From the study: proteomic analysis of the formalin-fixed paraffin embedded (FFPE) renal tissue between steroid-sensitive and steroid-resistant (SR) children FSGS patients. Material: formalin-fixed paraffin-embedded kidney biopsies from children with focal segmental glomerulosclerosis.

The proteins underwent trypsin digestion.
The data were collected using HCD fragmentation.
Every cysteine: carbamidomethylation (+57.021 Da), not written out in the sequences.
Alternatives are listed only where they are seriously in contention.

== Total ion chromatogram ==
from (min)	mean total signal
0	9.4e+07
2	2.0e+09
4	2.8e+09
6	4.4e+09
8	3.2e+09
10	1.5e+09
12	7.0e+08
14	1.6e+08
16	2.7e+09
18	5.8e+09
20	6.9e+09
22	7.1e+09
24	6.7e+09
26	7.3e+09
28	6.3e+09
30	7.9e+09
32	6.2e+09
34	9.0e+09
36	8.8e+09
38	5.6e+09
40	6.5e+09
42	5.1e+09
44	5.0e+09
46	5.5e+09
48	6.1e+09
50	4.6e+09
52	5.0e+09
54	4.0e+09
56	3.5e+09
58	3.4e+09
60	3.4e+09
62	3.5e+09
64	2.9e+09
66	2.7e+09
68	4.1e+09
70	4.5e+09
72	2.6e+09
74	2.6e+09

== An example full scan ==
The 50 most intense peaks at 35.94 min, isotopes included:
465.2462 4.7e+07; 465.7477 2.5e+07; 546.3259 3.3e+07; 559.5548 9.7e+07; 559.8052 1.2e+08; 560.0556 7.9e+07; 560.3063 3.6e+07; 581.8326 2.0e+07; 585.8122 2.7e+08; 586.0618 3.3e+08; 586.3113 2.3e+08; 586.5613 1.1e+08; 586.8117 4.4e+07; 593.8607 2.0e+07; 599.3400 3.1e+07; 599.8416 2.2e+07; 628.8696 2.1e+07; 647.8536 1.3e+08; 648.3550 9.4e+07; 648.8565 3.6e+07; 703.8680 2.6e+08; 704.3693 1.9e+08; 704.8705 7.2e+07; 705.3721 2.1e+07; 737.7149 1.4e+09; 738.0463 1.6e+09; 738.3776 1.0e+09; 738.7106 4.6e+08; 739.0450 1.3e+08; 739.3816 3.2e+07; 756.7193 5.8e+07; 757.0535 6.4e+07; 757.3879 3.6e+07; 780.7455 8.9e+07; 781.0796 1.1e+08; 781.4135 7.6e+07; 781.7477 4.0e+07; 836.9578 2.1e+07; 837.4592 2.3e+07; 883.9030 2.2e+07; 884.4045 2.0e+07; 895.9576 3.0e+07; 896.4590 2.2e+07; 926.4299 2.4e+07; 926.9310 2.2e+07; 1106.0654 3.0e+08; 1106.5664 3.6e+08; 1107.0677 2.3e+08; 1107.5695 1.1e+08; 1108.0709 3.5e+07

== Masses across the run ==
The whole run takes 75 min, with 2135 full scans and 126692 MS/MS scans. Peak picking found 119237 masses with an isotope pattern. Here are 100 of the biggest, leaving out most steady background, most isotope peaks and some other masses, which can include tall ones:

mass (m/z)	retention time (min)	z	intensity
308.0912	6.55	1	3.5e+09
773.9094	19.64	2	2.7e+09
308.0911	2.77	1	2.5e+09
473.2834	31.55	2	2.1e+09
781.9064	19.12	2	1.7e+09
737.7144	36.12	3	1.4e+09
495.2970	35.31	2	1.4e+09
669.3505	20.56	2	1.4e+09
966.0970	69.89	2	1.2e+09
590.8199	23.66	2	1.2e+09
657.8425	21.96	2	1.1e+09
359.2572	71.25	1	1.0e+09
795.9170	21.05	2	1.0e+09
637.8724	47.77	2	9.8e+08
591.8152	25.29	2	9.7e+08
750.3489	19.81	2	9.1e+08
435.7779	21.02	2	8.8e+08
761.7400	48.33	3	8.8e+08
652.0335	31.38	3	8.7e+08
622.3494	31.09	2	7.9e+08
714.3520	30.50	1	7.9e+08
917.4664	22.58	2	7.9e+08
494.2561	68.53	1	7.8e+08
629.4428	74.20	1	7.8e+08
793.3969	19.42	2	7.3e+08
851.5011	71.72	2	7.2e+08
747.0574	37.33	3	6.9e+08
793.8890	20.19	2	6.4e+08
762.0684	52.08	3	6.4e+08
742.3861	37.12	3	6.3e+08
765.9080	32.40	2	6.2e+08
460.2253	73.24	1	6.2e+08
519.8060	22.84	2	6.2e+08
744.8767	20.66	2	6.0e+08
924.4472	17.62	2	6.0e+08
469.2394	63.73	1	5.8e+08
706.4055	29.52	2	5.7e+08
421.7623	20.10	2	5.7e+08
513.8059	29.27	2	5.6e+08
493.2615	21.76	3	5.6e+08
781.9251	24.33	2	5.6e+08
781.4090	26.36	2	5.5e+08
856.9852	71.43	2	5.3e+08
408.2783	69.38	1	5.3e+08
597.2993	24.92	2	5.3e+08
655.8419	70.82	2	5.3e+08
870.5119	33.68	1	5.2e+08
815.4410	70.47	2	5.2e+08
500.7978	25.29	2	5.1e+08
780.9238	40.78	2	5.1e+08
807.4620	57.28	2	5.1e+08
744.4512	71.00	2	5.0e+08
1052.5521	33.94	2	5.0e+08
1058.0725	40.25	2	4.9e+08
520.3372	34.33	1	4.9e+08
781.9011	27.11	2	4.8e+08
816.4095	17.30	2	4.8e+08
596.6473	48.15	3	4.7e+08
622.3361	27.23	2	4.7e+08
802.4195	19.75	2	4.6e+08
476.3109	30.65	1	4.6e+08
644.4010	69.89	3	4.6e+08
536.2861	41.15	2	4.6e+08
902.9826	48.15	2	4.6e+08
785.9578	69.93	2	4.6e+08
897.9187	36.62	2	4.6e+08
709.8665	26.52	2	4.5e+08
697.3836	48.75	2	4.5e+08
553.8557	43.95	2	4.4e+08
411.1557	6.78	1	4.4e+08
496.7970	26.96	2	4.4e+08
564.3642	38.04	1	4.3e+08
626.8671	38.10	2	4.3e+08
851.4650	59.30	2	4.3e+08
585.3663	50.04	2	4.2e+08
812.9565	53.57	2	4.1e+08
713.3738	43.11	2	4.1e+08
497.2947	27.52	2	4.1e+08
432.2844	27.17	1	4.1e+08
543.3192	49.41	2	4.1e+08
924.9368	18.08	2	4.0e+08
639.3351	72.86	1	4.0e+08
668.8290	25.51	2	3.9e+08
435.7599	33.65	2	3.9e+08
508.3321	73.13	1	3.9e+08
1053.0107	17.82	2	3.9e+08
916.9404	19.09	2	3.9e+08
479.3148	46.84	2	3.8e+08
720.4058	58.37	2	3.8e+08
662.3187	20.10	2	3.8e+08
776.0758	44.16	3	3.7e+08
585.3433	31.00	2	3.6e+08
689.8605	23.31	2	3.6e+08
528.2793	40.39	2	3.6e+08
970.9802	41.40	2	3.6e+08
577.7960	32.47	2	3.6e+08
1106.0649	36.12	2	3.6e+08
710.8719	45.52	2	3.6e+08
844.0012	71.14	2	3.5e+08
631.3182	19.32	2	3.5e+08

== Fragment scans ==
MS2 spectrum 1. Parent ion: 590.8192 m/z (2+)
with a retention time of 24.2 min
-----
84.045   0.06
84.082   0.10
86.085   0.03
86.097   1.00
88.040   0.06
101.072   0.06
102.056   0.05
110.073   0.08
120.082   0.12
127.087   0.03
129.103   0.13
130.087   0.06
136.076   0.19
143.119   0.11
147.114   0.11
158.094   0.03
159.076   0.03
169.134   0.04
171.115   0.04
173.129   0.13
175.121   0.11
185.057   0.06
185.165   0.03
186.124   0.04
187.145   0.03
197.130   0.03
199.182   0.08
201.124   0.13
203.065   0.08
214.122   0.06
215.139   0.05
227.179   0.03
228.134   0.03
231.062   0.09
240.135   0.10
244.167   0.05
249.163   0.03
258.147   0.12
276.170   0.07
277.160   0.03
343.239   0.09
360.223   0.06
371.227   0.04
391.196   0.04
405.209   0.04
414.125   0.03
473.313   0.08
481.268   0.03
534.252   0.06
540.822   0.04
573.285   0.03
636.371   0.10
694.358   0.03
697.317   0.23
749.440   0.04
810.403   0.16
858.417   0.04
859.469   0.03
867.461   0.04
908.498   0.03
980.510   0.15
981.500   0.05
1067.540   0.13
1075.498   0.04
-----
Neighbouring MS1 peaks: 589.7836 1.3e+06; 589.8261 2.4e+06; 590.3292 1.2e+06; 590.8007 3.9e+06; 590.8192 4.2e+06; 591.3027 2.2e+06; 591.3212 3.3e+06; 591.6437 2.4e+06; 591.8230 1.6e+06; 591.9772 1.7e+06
Assigned peaks: [(175.121, "y1 +R"), (276.170, "y2 +T"), (405.209, "y3 +E"), (534.252, "y4 +E"), (697.317, "y5 +Y"), (810.403, "y6 +I"), (980.510, "y8 +GL"), (1067.540, "y9 +S"), (201.124, "b2 +IS"), (258.147, "b3 +G"), (371.227, "b4 +L"), (158.094, "y1-NH3"), (240.135, "b3-H2O"), (173.129, "a2"), (143.119, "internal-GL-CO"), (171.115, "internal-GL"), (199.182, "internal-LI-CO"), (227.179, "internal-LI"), (84.045, "imm. E-H2O"), (86.097, "imm. L/I"), (102.056, "imm. E"), (136.076, "imm. Y")]
Top hit: ISGLIYEETR - secure, 99%
Source protein: Histone H4 (H4C1, P62805)

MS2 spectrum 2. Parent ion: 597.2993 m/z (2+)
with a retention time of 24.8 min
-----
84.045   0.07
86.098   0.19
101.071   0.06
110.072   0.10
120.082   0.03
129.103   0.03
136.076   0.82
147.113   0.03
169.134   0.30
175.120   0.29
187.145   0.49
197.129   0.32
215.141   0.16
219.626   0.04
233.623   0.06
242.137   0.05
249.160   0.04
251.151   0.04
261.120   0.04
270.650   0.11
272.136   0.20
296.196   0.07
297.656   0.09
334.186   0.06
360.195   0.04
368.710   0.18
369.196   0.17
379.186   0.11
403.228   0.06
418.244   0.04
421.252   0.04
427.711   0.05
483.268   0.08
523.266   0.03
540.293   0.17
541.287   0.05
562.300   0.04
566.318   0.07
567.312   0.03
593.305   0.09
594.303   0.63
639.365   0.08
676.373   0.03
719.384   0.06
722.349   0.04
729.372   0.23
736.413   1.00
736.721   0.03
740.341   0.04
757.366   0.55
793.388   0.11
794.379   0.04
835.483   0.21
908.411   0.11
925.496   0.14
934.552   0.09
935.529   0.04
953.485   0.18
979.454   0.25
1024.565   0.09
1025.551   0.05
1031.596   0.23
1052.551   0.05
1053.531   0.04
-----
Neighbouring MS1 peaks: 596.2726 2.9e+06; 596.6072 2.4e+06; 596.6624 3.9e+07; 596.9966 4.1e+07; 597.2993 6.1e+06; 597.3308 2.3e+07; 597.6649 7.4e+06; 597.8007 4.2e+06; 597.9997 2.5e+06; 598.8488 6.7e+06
Assigned peaks: [(175.120, "y1 +R"), (421.252, "y3 +VF"), (593.305, "y5 +GD"), (722.349, "y6 +E"), (793.388, "y7 +A"), (908.411, "y8 +D"), (979.454, "y9 +A"), (215.141, "b2 +TL"), (197.129, "b2-H2O"), (187.145, "a2"), (84.045, "imm. E-H2O"), (86.098, "imm. L/I"), (120.082, "imm. F")]
Top hit: TLADAEGDVFR - secure, 99%
Source protein: Methylmalonate-semialdehyde/malonate-semialdehyde dehydrogenase [acylating], mitochondrial (ALDH6A1, Q02252)

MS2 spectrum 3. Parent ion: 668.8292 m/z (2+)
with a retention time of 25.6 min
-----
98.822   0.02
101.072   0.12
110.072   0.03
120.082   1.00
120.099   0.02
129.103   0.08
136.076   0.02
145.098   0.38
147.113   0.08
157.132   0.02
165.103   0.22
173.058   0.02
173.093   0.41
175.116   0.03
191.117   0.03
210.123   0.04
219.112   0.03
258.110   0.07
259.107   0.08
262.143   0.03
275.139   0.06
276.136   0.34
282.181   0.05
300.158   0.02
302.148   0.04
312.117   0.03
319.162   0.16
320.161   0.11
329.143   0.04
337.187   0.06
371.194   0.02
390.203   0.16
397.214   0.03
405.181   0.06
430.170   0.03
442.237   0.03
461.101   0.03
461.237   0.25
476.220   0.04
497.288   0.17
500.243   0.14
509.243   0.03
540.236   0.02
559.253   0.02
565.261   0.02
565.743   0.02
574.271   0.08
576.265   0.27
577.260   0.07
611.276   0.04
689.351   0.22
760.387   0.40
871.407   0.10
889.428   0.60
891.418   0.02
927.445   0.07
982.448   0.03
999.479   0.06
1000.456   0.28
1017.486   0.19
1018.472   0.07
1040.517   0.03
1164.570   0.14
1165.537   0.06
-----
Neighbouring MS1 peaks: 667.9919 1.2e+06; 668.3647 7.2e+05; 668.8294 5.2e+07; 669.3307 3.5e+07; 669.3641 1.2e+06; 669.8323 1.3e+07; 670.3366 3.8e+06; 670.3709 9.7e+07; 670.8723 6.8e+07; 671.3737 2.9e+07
Assigned peaks: [(147.113, "y1 +K"), (262.143, "y2 +D"), (319.162, "y3 +G"), (390.203, "y4 +A"), (461.237, "y5 +A"), (576.265, "y6 +D"), (689.351, "y7 +L"), (760.387, "y8 +A"), (889.428, "y9 +E"), (1017.486, "y10 +Q"), (509.243, "y10(2+)"), (1164.570, "y11 +F"), (173.093, "b2 +TA"), (320.161, "b3 +F"), (577.260, "b5 +QE"), (1018.472, "b10"), (129.103, "y1-H2O"), (871.407, "y9-H2O"), (999.479, "y10-H2O"), (500.243, "y10-H2O(2+)"), (574.271, "y11-NH3(2+)"), (302.148, "b3-H2O"), (559.253, "b5-H2O"), (145.098, "a2"), (173.058, "internal-GD"), (191.117, "internal-AF-CO"), (219.112, "internal-AF"), (258.110, "internal-QE"), (276.136, "internal-FQ"), (300.158, "internal-ALD"), (371.194, "internal-ALDA"), (405.181, "internal-FQE"), (101.072, "imm. Q"), (120.082, "imm. F")]
Top hit: TAFQEALDAAGDK - secure, 99%
Source protein: Thioredoxin (TXN, P10599)

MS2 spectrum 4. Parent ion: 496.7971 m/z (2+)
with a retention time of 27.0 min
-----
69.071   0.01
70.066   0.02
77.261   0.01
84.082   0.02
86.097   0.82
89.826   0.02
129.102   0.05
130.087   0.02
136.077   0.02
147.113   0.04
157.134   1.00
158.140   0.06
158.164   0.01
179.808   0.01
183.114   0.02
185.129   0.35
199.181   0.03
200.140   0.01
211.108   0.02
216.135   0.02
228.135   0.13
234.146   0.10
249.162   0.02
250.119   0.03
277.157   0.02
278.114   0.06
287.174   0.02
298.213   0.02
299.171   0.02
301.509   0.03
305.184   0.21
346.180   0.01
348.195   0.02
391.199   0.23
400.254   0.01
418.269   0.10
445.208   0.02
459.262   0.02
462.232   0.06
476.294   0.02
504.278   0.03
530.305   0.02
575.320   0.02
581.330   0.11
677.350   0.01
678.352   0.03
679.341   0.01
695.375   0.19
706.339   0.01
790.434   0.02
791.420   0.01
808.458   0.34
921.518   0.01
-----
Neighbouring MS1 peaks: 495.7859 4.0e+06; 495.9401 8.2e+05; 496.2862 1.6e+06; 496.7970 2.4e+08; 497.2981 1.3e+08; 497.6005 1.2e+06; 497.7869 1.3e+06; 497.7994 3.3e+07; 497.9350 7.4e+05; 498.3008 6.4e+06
Assigned peaks: [(147.113, "y1 +K"), (234.146, "y2 +S"), (305.184, "y3 +A"), (418.269, "y4 +I"), (581.330, "y5 +Y"), (695.375, "y6 +N"), (348.195, "y6(2+)"), (808.458, "y7 +L"), (185.129, "b2 +AI"), (298.213, "b3 +L"), (575.320, "b5 +NY"), (129.102, "y1-H2O"), (130.087, "y1-NH3"), (216.135, "y2-H2O"), (287.174, "y3-H2O"), (400.254, "y4-H2O"), (678.352, "y6-NH3"), (157.134, "a2"), (200.140, "internal-LN-CO"), (228.135, "internal-LN"), (249.162, "internal-YI-CO"), (250.119, "internal-NY-CO"), (277.157, "internal-YI"), (278.114, "internal-NY"), (391.199, "internal-LNY"), (84.082, "imm. K-NH3"), (86.097, "imm. L/I"), (136.077, "imm. Y")]
Top hit: AILNYIASK - secure, 99%
Source protein: Glutathione S-transferase A1 (GSTA1, P08263) (or a close relative)

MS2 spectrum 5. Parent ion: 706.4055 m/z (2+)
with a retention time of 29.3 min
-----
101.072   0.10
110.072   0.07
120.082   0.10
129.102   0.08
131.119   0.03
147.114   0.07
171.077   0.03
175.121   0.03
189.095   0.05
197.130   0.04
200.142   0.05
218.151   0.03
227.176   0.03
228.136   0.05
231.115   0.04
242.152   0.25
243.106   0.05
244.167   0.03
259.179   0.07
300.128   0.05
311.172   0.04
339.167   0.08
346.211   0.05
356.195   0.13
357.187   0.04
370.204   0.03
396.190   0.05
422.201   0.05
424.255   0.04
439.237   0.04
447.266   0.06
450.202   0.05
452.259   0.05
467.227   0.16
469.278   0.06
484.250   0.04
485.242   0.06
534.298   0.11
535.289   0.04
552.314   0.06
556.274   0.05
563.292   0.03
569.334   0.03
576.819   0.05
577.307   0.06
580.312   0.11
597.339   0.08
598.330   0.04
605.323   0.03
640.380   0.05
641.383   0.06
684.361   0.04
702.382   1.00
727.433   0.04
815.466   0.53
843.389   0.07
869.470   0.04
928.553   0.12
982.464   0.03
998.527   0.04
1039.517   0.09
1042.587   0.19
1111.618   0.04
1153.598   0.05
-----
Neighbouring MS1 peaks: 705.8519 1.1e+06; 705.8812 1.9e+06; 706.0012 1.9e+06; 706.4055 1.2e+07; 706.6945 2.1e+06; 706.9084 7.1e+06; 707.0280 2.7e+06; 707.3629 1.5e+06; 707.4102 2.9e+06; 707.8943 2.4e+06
Assigned peaks: [(147.114, "y1 +K"), (218.151, "y2 +A"), (346.211, "y4 +GA"), (605.323, "y7 +AST"), (702.382, "y8 +P"), (815.466, "y9 +I"), (928.553, "y10 +I"), (1042.587, "y11 +N"), (242.152, "b3 +GAL"), (484.250, "b5 +QN"), (597.339, "b6 +I"), (129.102, "y1-H2O"), (200.142, "y2-H2O"), (576.819, "y12-H2O(2+)"), (467.227, "b5-NH3"), (580.312, "b6-NH3"), (101.072, "a2"), (227.176, "internal-II"), (228.136, "internal-NI"), (356.195, "internal-LQN"), (469.278, "internal-LQNI"), (485.242, "internal-PASTGA")]
Top hit: GALQNIIPASTGAAK - secure, 99%
Source protein: Glyceraldehyde-3-phosphate dehydrogenase (GAPDH, P04406)

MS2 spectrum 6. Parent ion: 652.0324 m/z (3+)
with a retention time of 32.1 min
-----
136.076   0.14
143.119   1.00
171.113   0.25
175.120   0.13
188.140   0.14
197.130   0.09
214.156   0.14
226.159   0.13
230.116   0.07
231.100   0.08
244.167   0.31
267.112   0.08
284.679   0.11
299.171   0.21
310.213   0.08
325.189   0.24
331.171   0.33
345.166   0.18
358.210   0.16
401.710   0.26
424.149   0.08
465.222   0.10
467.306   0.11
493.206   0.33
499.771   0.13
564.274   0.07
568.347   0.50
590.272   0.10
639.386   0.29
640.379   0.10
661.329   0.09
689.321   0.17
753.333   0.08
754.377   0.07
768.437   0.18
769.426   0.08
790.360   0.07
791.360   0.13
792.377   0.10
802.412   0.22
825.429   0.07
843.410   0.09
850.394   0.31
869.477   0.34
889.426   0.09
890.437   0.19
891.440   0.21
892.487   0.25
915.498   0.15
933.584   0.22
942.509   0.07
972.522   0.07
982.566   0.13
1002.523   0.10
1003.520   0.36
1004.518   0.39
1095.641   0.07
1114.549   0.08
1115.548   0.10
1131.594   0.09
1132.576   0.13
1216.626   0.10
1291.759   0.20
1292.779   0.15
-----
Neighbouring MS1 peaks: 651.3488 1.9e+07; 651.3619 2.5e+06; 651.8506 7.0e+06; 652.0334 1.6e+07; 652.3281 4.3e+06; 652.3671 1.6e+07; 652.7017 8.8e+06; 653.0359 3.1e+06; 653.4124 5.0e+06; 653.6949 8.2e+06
Assigned peaks: [(244.167, "y2 +PK"), (358.210, "y3 +N"), (568.347, "y5 +PL"), (284.679, "y5(2+)"), (639.386, "y6 +A"), (768.437, "y7 +E"), (869.477, "y8 +T"), (982.566, "y9 +L"), (1095.641, "y10 +L"), (1291.759, "y12 +PV"), (892.487, "y16(2+)"), (171.113, "b2 +VA"), (972.522, "b9"), (143.119, "a2"), (310.213, "internal-PVL"), (325.189, "internal-PLN"), (493.206, "internal-PEEH")]
Top hit: VAPEEHPVLLTEAPLNPK - probable, 95% / VAPDEHPILLTEAPLNPK - outside chance, 5%
Source protein: Actin, cytoplasmic 2 (ACTG1, P63261) (or a close relative)

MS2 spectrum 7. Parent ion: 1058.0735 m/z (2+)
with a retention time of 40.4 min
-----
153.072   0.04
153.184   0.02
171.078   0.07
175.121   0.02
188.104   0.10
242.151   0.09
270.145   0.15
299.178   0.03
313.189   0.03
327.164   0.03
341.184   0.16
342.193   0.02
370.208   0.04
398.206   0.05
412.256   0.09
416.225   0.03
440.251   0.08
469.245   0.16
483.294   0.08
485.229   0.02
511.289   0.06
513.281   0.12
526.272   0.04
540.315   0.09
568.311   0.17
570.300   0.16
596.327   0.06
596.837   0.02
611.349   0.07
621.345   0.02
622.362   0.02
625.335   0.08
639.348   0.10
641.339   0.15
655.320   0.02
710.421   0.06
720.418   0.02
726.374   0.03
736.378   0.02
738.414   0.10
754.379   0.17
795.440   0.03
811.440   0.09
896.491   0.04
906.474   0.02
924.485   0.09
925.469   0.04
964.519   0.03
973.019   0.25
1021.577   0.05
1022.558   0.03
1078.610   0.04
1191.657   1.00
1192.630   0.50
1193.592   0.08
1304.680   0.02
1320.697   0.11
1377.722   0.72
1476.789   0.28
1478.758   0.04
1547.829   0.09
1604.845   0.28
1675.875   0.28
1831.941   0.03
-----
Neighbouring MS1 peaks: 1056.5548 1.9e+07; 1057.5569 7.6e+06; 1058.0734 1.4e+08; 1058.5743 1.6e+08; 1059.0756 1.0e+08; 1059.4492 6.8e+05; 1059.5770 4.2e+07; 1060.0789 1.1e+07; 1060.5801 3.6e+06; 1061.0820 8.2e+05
Assigned peaks: [(175.121, "y1 +R"), (416.225, "y4 +P(+15.99)GA"), (513.281, "y5 +P"), (570.300, "y6 +G"), (641.339, "y7 +A"), (811.440, "y9 +GI"), (1021.577, "y11 +PL"), (1078.610, "y12 +G"), (1191.657, "y13 +P(+15.99)"), (596.327, "y13(2+)"), (1320.697, "y14 +E"), (1377.722, "y15 +G"), (1476.789, "y16 +V"), (1547.829, "y17 +A"), (1604.845, "y18 +G"), (1675.875, "y19 +A"), (1831.941, "y21 +GV"), (973.019, "y22(2+) +P(+15.99)"), (341.184, "b4"), (440.251, "b5 +V"), (511.289, "b6 +A"), (568.311, "b7 +G"), (639.348, "b8 +A"), (738.414, "b9 +V"), (795.440, "b10 +G"), (924.485, "b11 +E"), (1304.680, "b15"), (621.345, "b8-H2O"), (720.418, "b9-H2O"), (906.474, "b11-H2O"), (313.189, "a4"), (412.256, "a5"), (483.294, "a6"), (540.315, "a7"), (611.349, "a8"), (710.421, "a9"), (896.491, "a11"), (171.078, "internal-P(+15.99)G"), (242.151, "internal-GIA"), (270.145, "internal-P(+15.99)GV"), (398.206, "internal-P(+15.99)GVAG"), (469.245, "internal-P(+15.99)GVAGA")]
Top hit: GLP(+15.99)GVAGAVGEP(+15.99)GPLGIAGPP(+15.99)GAR - favoured, 70%
Source protein: Collagen alpha-2(I) chain (COL1A2, P08123), if the peptide is right

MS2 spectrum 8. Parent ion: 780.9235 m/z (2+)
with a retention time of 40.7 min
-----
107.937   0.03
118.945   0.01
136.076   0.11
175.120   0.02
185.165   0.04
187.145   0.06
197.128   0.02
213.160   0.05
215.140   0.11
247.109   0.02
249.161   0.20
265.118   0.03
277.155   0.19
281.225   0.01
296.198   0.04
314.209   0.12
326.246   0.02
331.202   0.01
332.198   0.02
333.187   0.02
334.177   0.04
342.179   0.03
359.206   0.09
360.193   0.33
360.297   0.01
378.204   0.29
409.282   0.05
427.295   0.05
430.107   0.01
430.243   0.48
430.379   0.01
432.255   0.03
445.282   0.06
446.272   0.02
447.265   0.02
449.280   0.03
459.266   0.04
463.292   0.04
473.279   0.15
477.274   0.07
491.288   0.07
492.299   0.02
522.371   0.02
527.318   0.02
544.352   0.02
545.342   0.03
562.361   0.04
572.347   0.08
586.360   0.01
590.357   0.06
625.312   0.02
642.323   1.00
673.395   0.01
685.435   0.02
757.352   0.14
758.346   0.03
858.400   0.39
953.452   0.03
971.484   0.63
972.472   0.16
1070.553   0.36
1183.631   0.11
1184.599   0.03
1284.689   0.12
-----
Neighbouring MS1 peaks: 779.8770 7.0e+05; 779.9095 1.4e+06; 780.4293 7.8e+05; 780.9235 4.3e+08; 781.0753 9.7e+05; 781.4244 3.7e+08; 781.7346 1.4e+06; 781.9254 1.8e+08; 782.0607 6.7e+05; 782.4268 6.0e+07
Assigned peaks: [(175.120, "y1 +R"), (359.206, "y3 +PS"), (430.243, "y4 +A"), (642.323, "y6 +PD"), (757.352, "y7 +D"), (858.400, "y8 +T"), (971.484, "y9 +L"), (1070.553, "y10 +V"), (1183.631, "y11 +L"), (1284.689, "y12 +T"), (277.155, "b2 +LY"), (378.204, "b3 +T"), (491.288, "b4 +L"), (590.357, "b5 +V"), (342.179, "y3-NH3"), (360.193, "b3-H2O"), (473.279, "b4-H2O"), (572.347, "b5-H2O"), (685.435, "b6-H2O"), (249.161, "a2"), (463.292, "a4"), (562.361, "a5"), (185.165, "internal-LV-CO"), (187.145, "internal-TL-CO"), (197.128, "internal-TL-H2O"), (213.160, "internal-LV"), (215.140, "internal-TL"), (247.109, "internal-YT-H2O"), (265.118, "internal-YT"), (296.198, "internal-TLV-H2O"), (314.209, "internal-TLV"), (326.246, "internal-LVL"), (427.295, "internal-TLVL"), (477.274, "internal-YTLV"), (136.076, "imm. Y")]
Top hit: LYTLVLTDPDAPSR - secure, 99%
Source protein: Phosphatidylethanolamine-binding protein 1 (PEBP1, P30086)

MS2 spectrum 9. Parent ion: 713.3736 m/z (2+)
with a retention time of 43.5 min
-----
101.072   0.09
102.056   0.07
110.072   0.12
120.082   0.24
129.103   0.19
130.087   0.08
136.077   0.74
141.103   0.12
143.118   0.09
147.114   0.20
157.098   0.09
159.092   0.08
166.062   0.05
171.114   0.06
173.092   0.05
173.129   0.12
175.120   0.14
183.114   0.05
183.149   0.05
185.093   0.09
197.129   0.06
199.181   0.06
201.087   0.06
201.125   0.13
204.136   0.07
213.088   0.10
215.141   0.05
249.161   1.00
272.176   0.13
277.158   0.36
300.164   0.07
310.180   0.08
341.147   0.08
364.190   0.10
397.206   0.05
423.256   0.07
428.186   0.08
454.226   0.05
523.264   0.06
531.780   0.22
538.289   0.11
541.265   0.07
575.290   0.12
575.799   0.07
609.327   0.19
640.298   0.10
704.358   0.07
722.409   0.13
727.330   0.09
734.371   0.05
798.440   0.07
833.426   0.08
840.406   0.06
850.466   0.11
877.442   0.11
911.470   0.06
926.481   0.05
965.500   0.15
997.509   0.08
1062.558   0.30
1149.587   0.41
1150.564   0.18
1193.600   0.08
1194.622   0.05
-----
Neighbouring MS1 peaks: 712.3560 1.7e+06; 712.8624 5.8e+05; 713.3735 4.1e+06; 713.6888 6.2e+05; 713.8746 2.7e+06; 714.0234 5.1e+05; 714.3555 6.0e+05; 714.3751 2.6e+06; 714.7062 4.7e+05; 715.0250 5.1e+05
Assigned peaks: [(147.114, "y1 +K"), (310.180, "y2 +Y"), (423.256, "y3 +L"), (538.289, "y4 +D"), (609.327, "y5 +A"), (722.409, "y6 +L"), (850.466, "y7 +Q"), (965.500, "y8 +D"), (1062.558, "y9 +P"), (531.780, "y9(2+)"), (1149.587, "y10 +S"), (575.290, "y10(2+)"), (277.158, "b2 +YI"), (364.190, "b3 +S"), (129.103, "y1-H2O"), (130.087, "y1-NH3"), (523.264, "y9-NH3(2+)"), (249.161, "a2"), (704.358, "precursor-H2O(2+)"), (157.098, "internal-SP-CO"), (173.129, "internal-IS-CO"), (183.114, "internal-IS-H2O"), (185.093, "internal-SP"), (201.125, "internal-IS"), (213.088, "internal-PD"), (341.147, "internal-PDQ"), (640.298, "internal-PDQLAD"), (101.072, "imm. Q"), (136.077, "imm. Y")]
Top hit: YISPDQLADLYK - secure, 99%
Source protein: Alpha-enolase (ENO1, P06733)

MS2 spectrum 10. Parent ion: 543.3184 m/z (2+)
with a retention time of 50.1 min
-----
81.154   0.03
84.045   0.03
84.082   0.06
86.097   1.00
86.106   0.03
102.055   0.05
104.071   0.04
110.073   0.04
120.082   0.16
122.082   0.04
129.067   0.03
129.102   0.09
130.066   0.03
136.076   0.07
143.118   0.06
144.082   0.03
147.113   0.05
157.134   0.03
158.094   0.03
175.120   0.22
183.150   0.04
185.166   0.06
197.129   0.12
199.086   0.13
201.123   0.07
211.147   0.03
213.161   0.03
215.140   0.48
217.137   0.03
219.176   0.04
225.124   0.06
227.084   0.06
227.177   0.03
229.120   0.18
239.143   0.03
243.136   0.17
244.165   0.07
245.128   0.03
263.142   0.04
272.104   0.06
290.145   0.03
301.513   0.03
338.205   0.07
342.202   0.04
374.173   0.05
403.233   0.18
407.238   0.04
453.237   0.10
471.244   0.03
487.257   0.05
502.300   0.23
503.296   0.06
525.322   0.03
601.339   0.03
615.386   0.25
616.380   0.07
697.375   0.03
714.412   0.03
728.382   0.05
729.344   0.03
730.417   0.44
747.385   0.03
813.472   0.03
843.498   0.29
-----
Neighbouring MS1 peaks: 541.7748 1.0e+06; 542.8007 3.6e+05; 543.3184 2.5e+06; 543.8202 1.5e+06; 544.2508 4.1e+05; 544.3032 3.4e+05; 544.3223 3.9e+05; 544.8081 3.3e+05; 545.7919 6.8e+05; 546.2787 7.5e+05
Assigned peaks: [(175.120, "y1 +R"), (290.145, "y2 +D"), (403.233, "y3 +L"), (502.300, "y4 +V"), (615.386, "y5 +L"), (730.417, "y6 +D"), (843.498, "y7 +I"), (243.136, "b2 +EI"), (471.244, "b4 +ID"), (158.094, "y1-NH3"), (225.124, "b2-H2O"), (338.205, "b3-H2O"), (453.237, "b4-H2O"), (102.055, "a1"), (215.140, "a2"), (185.166, "internal-LV-CO"), (201.123, "internal-ID-CO"), (213.161, "internal-LV"), (227.177, "internal-II"), (229.120, "internal-ID"), (342.202, "internal-IID"), (84.045, "imm. E-H2O"), (86.097, "imm. L/I")]
Top hit: EIIDLVLDR - secure, 99%
Source protein: Tubulin alpha-1A chain (TUBA1A, Q71U36) (or a close relative)

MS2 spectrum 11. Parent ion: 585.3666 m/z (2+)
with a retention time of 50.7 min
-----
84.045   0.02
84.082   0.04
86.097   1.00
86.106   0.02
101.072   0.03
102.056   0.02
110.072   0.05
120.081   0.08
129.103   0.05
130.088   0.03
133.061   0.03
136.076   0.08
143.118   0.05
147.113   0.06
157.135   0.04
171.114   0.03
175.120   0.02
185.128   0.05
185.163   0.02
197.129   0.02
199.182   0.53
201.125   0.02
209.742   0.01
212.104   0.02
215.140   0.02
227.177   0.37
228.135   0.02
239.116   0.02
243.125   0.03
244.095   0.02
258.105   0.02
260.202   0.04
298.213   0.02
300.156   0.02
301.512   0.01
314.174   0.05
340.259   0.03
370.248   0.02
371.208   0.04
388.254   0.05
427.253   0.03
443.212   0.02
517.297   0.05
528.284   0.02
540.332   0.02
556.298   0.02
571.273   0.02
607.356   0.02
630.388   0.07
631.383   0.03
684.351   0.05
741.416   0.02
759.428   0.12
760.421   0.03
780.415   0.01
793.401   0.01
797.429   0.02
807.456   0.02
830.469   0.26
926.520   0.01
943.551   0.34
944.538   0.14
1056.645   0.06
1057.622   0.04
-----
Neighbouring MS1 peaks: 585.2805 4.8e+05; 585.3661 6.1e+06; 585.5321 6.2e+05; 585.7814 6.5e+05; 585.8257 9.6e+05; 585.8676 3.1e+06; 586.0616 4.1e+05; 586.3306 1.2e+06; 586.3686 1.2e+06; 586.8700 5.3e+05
Assigned peaks: [(147.113, "y1 +K"), (260.202, "y2 +L"), (388.254, "y3 +Q"), (517.297, "y4 +E"), (630.388, "y5 +L"), (759.428, "y6 +E"), (830.469, "y7 +A"), (943.551, "y8 +L"), (1056.645, "y9 +L"), (227.177, "b2 +IL"), (340.259, "b3 +L"), (540.332, "b5 +AE"), (129.103, "y1-H2O"), (130.088, "y1-NH3"), (370.248, "y3-H2O"), (741.416, "y6-H2O"), (371.208, "y6-H2O(2+)"), (926.520, "y8-NH3"), (199.182, "a2"), (157.135, "internal-LA-CO"), (185.128, "internal-LA"), (298.213, "internal-LLA"), (314.174, "internal-LAE"), (443.212, "internal-AELE"), (84.045, "imm. E-H2O"), (84.082, "imm. K-NH3"), (86.097, "imm. L/I"), (101.072, "imm. Q"), (102.056, "imm. E")]
Top hit: ILLAELEQLK - secure, 99%
Source protein: Vimentin (VIM, P08670)

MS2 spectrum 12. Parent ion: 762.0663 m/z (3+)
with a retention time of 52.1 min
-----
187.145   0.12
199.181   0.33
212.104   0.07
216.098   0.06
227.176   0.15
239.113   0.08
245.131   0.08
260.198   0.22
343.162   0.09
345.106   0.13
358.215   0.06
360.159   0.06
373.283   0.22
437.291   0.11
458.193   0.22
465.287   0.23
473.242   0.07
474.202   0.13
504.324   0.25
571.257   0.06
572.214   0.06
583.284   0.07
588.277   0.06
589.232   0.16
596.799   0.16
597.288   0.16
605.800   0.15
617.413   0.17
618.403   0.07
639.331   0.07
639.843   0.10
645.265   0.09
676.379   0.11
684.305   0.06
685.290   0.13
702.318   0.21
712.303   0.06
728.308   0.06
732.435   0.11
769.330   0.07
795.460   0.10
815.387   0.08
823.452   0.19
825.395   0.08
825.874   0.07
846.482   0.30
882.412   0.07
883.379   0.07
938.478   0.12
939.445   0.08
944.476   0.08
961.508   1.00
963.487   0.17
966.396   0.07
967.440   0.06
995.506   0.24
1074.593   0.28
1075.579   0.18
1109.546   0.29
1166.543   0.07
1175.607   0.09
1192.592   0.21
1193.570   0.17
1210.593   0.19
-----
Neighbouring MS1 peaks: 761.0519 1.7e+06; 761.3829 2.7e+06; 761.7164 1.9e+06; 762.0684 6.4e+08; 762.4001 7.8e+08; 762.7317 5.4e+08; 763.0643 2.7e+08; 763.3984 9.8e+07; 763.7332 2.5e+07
Assigned peaks: [(260.198, "y2 +IK"), (373.283, "y3 +L"), (187.145, "y3(2+)"), (504.324, "y4 +M"), (617.413, "y5 +I"), (732.435, "y6 +D"), (846.482, "y7 +N"), (961.508, "y8 +D"), (1074.593, "y9 +L"), (227.176, "b2 +II"), (465.287, "b4 +TH"), (676.379, "b6 +PN"), (823.452, "b7 +F"), (938.478, "b8 +N(+0.98)"), (995.506, "b9 +G"), (1109.546, "b10 +N"), (1210.593, "b11 +T"), (605.800, "b11(2+)"), (944.476, "y8-NH3"), (1192.592, "b11-H2O"), (1193.570, "b11-NH3"), (596.799, "b11-H2O(2+)"), (597.288, "b11-NH3(2+)"), (825.395, "b15-H2O(2+)"), (825.874, "b15-NH3(2+)"), (882.412, "b16-NH3(2+)"), (199.181, "a2"), (437.291, "a4"), (795.460, "a7"), (212.104, "internal-PN"), (216.098, "internal-NT"), (239.113, "internal-TH"), (245.131, "internal-IM"), (343.162, "internal-LDN"), (345.106, "internal-DND"), (358.215, "internal-IML"), (360.159, "internal-DIM"), (458.193, "internal-LDND"), (474.202, "internal-PNFN(+0.98)"), (645.265, "internal-PNFN(+0.98)GN")]
Top hit: IITHPNFN(+0.98)GNTLDNDIMLIK - secure, 99%
Source protein: Trypsin (P00761, Sus scrofa), a common contaminant

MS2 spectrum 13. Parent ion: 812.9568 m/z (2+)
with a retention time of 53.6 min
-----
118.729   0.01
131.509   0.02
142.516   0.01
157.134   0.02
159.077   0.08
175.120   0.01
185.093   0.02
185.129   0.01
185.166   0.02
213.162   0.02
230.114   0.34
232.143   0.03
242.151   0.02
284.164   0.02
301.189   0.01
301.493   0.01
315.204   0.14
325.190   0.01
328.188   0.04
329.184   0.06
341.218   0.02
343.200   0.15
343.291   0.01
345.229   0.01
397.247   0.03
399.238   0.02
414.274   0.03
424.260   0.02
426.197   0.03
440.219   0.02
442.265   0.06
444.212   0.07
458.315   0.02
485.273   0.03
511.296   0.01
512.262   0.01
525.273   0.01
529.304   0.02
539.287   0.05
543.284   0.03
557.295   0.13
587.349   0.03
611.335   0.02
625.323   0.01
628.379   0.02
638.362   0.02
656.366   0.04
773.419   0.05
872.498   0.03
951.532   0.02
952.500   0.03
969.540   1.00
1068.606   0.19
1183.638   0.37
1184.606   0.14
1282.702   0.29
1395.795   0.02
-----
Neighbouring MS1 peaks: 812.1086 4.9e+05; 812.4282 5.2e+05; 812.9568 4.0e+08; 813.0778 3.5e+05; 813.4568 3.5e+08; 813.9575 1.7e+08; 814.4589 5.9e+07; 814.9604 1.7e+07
Assigned peaks: [(175.120, "y1 +R"), (232.143, "y2 +G"), (345.229, "y3 +L"), (458.315, "y4 +L"), (587.349, "y5 +E"), (773.419, "y7 +GE"), (872.498, "y8 +V"), (969.540, "y9 +P"), (485.273, "y9(2+)"), (1068.606, "y10 +V"), (1183.638, "y11 +D"), (1282.702, "y12 +V"), (1395.795, "y13 +I"), (159.077, "b2 +TG"), (230.114, "b3 +A"), (343.200, "b4 +I"), (442.265, "b5 +V"), (557.295, "b6 +D"), (656.366, "b7 +V"), (951.532, "y9-H2O"), (952.500, "y9-NH3"), (325.190, "b4-H2O"), (424.260, "b5-H2O"), (539.287, "b6-H2O"), (638.362, "b7-H2O"), (315.204, "a4"), (414.274, "a5"), (529.304, "a6"), (157.134, "internal-AI-CO"), (185.129, "internal-AI"), (185.166, "internal-IV-CO"), (213.162, "internal-IV"), (242.151, "internal-GAI"), (328.188, "internal-IVD"), (341.218, "internal-GAIV"), (625.323, "internal-PVGEEL")]
Top hit: TGAIVDVPVGEELLGR - secure, 99%
Source protein: ATP synthase F(1) complex subunit alpha, mitochondrial (ATP5F1A, P25705)

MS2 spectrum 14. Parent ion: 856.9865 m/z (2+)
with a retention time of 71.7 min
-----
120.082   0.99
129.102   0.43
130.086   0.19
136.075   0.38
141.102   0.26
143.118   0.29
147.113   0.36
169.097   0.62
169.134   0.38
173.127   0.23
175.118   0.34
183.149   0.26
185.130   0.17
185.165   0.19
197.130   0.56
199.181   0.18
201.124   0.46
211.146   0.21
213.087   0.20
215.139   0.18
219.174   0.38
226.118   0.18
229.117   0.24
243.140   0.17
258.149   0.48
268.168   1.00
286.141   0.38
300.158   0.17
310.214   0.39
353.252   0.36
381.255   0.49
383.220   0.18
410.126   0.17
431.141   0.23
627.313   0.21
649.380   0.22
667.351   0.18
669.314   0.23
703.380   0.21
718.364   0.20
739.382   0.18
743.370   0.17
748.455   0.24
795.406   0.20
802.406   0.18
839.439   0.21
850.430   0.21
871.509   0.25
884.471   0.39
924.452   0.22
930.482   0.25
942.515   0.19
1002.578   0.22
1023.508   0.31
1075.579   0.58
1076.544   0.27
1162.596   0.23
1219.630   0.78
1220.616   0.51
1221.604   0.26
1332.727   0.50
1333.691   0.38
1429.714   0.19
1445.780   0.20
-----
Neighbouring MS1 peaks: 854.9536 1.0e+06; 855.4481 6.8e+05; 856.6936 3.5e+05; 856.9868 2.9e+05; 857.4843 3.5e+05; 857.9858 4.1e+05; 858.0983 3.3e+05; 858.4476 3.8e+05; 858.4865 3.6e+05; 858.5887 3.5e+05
Assigned peaks: [(147.113, "y1 +K"), (649.380, "y5"), (748.455, "y6 +V"), (1075.579, "y9 +PDD"), (1162.596, "y10 +S"), (1219.630, "y11 +G"), (1332.727, "y12 +L"), (1445.780, "y13 +I"), (169.097, "b2 +AP"), (268.168, "b3 +V"), (381.255, "b4 +I"), (129.102, "y1-H2O"), (130.086, "y1-NH3"), (141.102, "a2"), (353.252, "a4"), (310.214, "internal-PVI"), (669.314, "internal-PDDVLE"), (120.082, "imm. F")]
Top hit: APVILGSPDDVLEFLK - secure, 99%
Source protein: Fructose-1,6-bisphosphatase 1 (FBP1, P09467)

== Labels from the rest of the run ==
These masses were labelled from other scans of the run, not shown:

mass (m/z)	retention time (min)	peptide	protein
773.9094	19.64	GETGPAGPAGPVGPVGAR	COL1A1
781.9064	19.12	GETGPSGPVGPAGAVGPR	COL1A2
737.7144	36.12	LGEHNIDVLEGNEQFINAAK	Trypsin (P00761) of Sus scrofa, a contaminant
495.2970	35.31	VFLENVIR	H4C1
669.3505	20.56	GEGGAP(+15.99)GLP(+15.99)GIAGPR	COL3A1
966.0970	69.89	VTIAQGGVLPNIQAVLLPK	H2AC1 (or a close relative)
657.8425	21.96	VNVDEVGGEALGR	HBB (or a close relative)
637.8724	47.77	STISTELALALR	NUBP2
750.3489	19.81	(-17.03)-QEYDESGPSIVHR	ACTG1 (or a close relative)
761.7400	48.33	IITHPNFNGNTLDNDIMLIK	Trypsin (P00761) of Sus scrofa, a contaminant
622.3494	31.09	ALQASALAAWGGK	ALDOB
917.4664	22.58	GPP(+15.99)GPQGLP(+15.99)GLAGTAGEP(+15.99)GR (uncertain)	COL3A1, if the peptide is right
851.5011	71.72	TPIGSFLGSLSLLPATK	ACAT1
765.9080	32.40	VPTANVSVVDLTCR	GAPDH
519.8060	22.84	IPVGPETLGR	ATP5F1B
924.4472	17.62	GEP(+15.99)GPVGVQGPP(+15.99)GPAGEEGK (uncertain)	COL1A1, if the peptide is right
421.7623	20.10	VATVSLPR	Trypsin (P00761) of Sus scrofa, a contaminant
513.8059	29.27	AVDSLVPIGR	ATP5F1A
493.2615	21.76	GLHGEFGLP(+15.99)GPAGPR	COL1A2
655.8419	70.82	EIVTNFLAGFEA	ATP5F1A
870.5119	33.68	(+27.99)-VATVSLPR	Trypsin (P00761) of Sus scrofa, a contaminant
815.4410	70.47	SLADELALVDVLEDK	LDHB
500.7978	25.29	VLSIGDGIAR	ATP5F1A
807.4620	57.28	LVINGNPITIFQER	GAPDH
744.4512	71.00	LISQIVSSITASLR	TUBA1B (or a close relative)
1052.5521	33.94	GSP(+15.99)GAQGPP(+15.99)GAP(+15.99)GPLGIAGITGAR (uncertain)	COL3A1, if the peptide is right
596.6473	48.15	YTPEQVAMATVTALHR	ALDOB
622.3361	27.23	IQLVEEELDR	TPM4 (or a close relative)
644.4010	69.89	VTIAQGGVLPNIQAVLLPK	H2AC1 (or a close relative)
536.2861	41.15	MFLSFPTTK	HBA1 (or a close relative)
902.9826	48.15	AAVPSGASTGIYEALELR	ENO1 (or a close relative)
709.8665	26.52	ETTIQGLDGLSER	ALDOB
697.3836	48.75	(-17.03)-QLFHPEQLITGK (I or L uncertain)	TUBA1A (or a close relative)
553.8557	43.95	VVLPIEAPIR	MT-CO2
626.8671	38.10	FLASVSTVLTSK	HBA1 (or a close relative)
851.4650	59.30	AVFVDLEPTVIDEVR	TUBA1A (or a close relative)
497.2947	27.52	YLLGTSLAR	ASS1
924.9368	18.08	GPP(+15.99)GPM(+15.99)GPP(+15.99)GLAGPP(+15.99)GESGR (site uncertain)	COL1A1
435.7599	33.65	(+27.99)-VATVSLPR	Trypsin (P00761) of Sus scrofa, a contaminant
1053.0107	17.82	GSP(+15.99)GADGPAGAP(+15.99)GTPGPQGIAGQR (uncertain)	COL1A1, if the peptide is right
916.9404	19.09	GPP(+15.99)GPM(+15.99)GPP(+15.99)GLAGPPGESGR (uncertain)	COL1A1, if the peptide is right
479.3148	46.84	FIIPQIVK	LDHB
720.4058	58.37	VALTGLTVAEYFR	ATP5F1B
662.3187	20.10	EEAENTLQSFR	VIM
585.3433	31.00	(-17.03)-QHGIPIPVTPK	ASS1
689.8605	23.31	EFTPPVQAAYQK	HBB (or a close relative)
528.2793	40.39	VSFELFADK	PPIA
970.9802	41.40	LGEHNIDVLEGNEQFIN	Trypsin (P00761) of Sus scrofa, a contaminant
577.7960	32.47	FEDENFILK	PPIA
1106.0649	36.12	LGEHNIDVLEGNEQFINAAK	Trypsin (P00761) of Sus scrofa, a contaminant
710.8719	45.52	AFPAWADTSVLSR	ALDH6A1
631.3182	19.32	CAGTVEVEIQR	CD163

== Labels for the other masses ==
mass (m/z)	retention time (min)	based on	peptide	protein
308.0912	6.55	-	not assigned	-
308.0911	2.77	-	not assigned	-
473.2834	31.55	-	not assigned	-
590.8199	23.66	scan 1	ISGLIYEETR	H4C1
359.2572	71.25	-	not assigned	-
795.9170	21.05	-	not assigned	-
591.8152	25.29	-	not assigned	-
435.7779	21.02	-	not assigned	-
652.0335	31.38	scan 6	VAPEEHPVLLTEAPLNPK	ACTG1 (or a close relative)
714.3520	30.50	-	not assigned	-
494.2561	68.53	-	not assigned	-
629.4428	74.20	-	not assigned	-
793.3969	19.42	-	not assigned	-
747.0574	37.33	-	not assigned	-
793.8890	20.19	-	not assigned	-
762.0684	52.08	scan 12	IITHPNFN(+0.98)GNTLDNDIMLIK	Trypsin (P00761) of Sus scrofa, a contaminant
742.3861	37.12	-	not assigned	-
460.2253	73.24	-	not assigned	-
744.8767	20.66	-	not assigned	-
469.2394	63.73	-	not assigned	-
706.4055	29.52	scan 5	GALQNIIPASTGAAK	GAPDH
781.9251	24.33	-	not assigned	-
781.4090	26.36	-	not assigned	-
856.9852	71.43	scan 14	APVILGSPDDVLEFLK	FBP1
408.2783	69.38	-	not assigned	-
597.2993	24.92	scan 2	TLADAEGDVFR	ALDH6A1
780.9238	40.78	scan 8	LYTLVLTDPDAPSR	PEBP1
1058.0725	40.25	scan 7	GLP(+15.99)GVAGAVGEP(+15.99)GPLGIAGPP(+15.99)GAR (uncertain)	COL1A2, if the peptide is right
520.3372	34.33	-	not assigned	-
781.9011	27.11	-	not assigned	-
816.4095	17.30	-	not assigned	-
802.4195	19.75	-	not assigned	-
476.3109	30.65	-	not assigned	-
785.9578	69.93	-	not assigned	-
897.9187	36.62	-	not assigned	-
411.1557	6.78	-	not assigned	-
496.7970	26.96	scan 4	AILNYIASK	GSTA1 (or a close relative)
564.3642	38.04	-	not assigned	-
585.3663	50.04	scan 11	ILLAELEQLK	VIM
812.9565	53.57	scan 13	TGAIVDVPVGEELLGR	ATP5F1A
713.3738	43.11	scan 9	YISPDQLADLYK	ENO1
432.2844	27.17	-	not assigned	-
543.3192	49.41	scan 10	EIIDLVLDR	TUBA1A (or a close relative)
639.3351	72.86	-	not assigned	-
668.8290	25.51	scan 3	TAFQEALDAAGDK	TXN
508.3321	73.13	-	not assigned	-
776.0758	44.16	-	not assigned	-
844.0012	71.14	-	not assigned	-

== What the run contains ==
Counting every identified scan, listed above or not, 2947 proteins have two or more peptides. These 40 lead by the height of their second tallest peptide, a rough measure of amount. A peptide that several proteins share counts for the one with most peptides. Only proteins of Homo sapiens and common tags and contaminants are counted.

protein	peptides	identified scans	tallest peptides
Histone H4 (H4C1, P62805)	11	91	1.4e+09 1.2e+09 3.6e+08
Histone H2A type 1-A (H2AC1, Q96QV6) (or a close relative)	14	52	1.8e+09 1.2e+09 1.2e+08
Trypsin (P00761, Sus scrofa), a common contaminant	34	337	1.4e+09 8.8e+08 5.7e+08
Actin, cytoplasmic 2 (ACTG1, P63261)	46	322	9.1e+08 8.7e+08 8.1e+08
Collagen alpha-1(III) chain (COL3A1, P02461)	23	95	1.4e+09 7.9e+08 5.0e+08
Elongation factor 1-alpha 1 (EEF1A1, P68104) (or a close relative)	28	133	7.6e+08 6.7e+08 1.5e+08
Collagen alpha-1(I) chain (COL1A1, P02452)	39	115	2.7e+09 6.0e+08 4.0e+08
Glyceraldehyde-3-phosphate dehydrogenase (GAPDH, P04406)	33	186	6.2e+08 5.7e+08 5.1e+08
Collagen alpha-2(I) chain (COL1A2, P08123)	31	96	1.7e+09 5.6e+08 4.9e+08
ATP synthase F(1) complex subunit alpha, mitochondrial (ATP5F1A, P25705)	41	157	5.6e+08 5.3e+08 5.1e+08
Fructose-bisphosphate aldolase B (ALDOB, P05062)	36	161	7.9e+08 4.7e+08 4.5e+08
Hemoglobin subunit alpha (HBA1, P69905)	16	139	5.5e+08 4.6e+08 4.3e+08
Tubulin alpha-1A chain (TUBA1A, Q71U36) (or a close relative)	33	169	4.5e+08 4.3e+08 4.1e+08
ATP synthase F(1) complex subunit beta, mitochondrial (ATP5F1B, P06576)	37	210	6.2e+08 4.1e+08 3.8e+08
Alpha-enolase (ENO1, P06733)	39	201	4.6e+08 4.1e+08 1.3e+08
Vimentin (VIM, P08670)	31	125	4.2e+08 3.8e+08 3.1e+08
L-lactate dehydrogenase B chain (LDHB, P07195)	26	102	5.2e+08 3.8e+08 2.4e+08
Acetyl-CoA acetyltransferase, mitochondrial (ACAT1, P24752)	32	103	7.2e+08 3.7e+08 2.1e+08
Methylmalonate-semialdehyde/malonate-semialdehyde dehydrogenase [acylating], mitochondrial (ALDH6A1, Q02252)	43	161	5.3e+08 3.6e+08 3.0e+08
Hemoglobin subunit beta (HBB, P68871)	21	107	1.1e+09 3.6e+08 2.7e+08
Argininosuccinate synthase (ASS1, P00966)	36	105	4.1e+08 3.6e+08 3.3e+08
Peptidyl-prolyl cis-trans isomerase A (PPIA, P62937)	17	56	3.6e+08 3.6e+08 1.3e+08
Keratin, type II cytoskeletal 8 (KRT8, P05787)	24	96	3.3e+08 3.1e+08 2.9e+08
Phosphoenolpyruvate carboxykinase [GTP], mitochondrial (PCK2, Q16822)	40	183	3.1e+08 2.9e+08 2.8e+08
Aminoacylase-1 (ACY1, Q03154)	26	107	3.3e+08 2.9e+08 2.2e+08
Alpha-crystallin B chain (CRYAB, P02511)	24	101	2.7e+08 2.7e+08 2.5e+08
Sodium/potassium-transporting ATPase subunit alpha-1 (ATP1A1, P05023)	28	138	3.4e+08 2.6e+08 2.4e+08
Delta-1-pyrroline-5-carboxylate dehydrogenase, mitochondrial (ALDH4A1, P30038)	30	118	3.1e+08 2.5e+08 2.2e+08
Isocitrate dehydrogenase [NADP], mitochondrial (IDH2, P48735)	32	116	4.1e+08 2.3e+08 2.1e+08
Peroxiredoxin-1 (PRDX1, Q06830)	11	53	4.6e+08 2.3e+08 2.2e+08
Tubulin beta-4B chain (TUBB4B, P68371)	33	148	2.2e+08 2.2e+08 1.9e+08
Albumin (ALB, P02768)	41	133	5.1e+08 2.2e+08 2.0e+08
Pyruvate kinase PKM (PKM, P14618)	38	128	2.5e+08 2.2e+08 1.2e+08
60 kDa heat shock protein, mitochondrial (HSPD1, P10809)	40	145	2.3e+08 2.1e+08 1.8e+08
Betaine--homocysteine S-methyltransferase 1 (BHMT, Q93088)	25	69	2.2e+08 2.1e+08 1.3e+08
Thioredoxin-dependent peroxide reductase, mitochondrial (PRDX3, P30048)	11	53	2.1e+08 2.1e+08 2.0e+08
Tropomyosin alpha-4 chain (TPM4, P67936)	14	34	4.7e+08 2.1e+08 9.7e+07
Basement membrane-specific heparan sulfate proteoglycan core protein (HSPG2, P98160)	133	377	2.2e+08 2.0e+08 1.2e+08
Collagen alpha-2(IV) chain (COL4A2, P08572)	23	69	2.3e+08 2.0e+08 1.7e+08
Histone H2B type 1-D (H2BC5, P58876) (or a close relative)	12	54	1.7e+09 2.0e+08 8.5e+07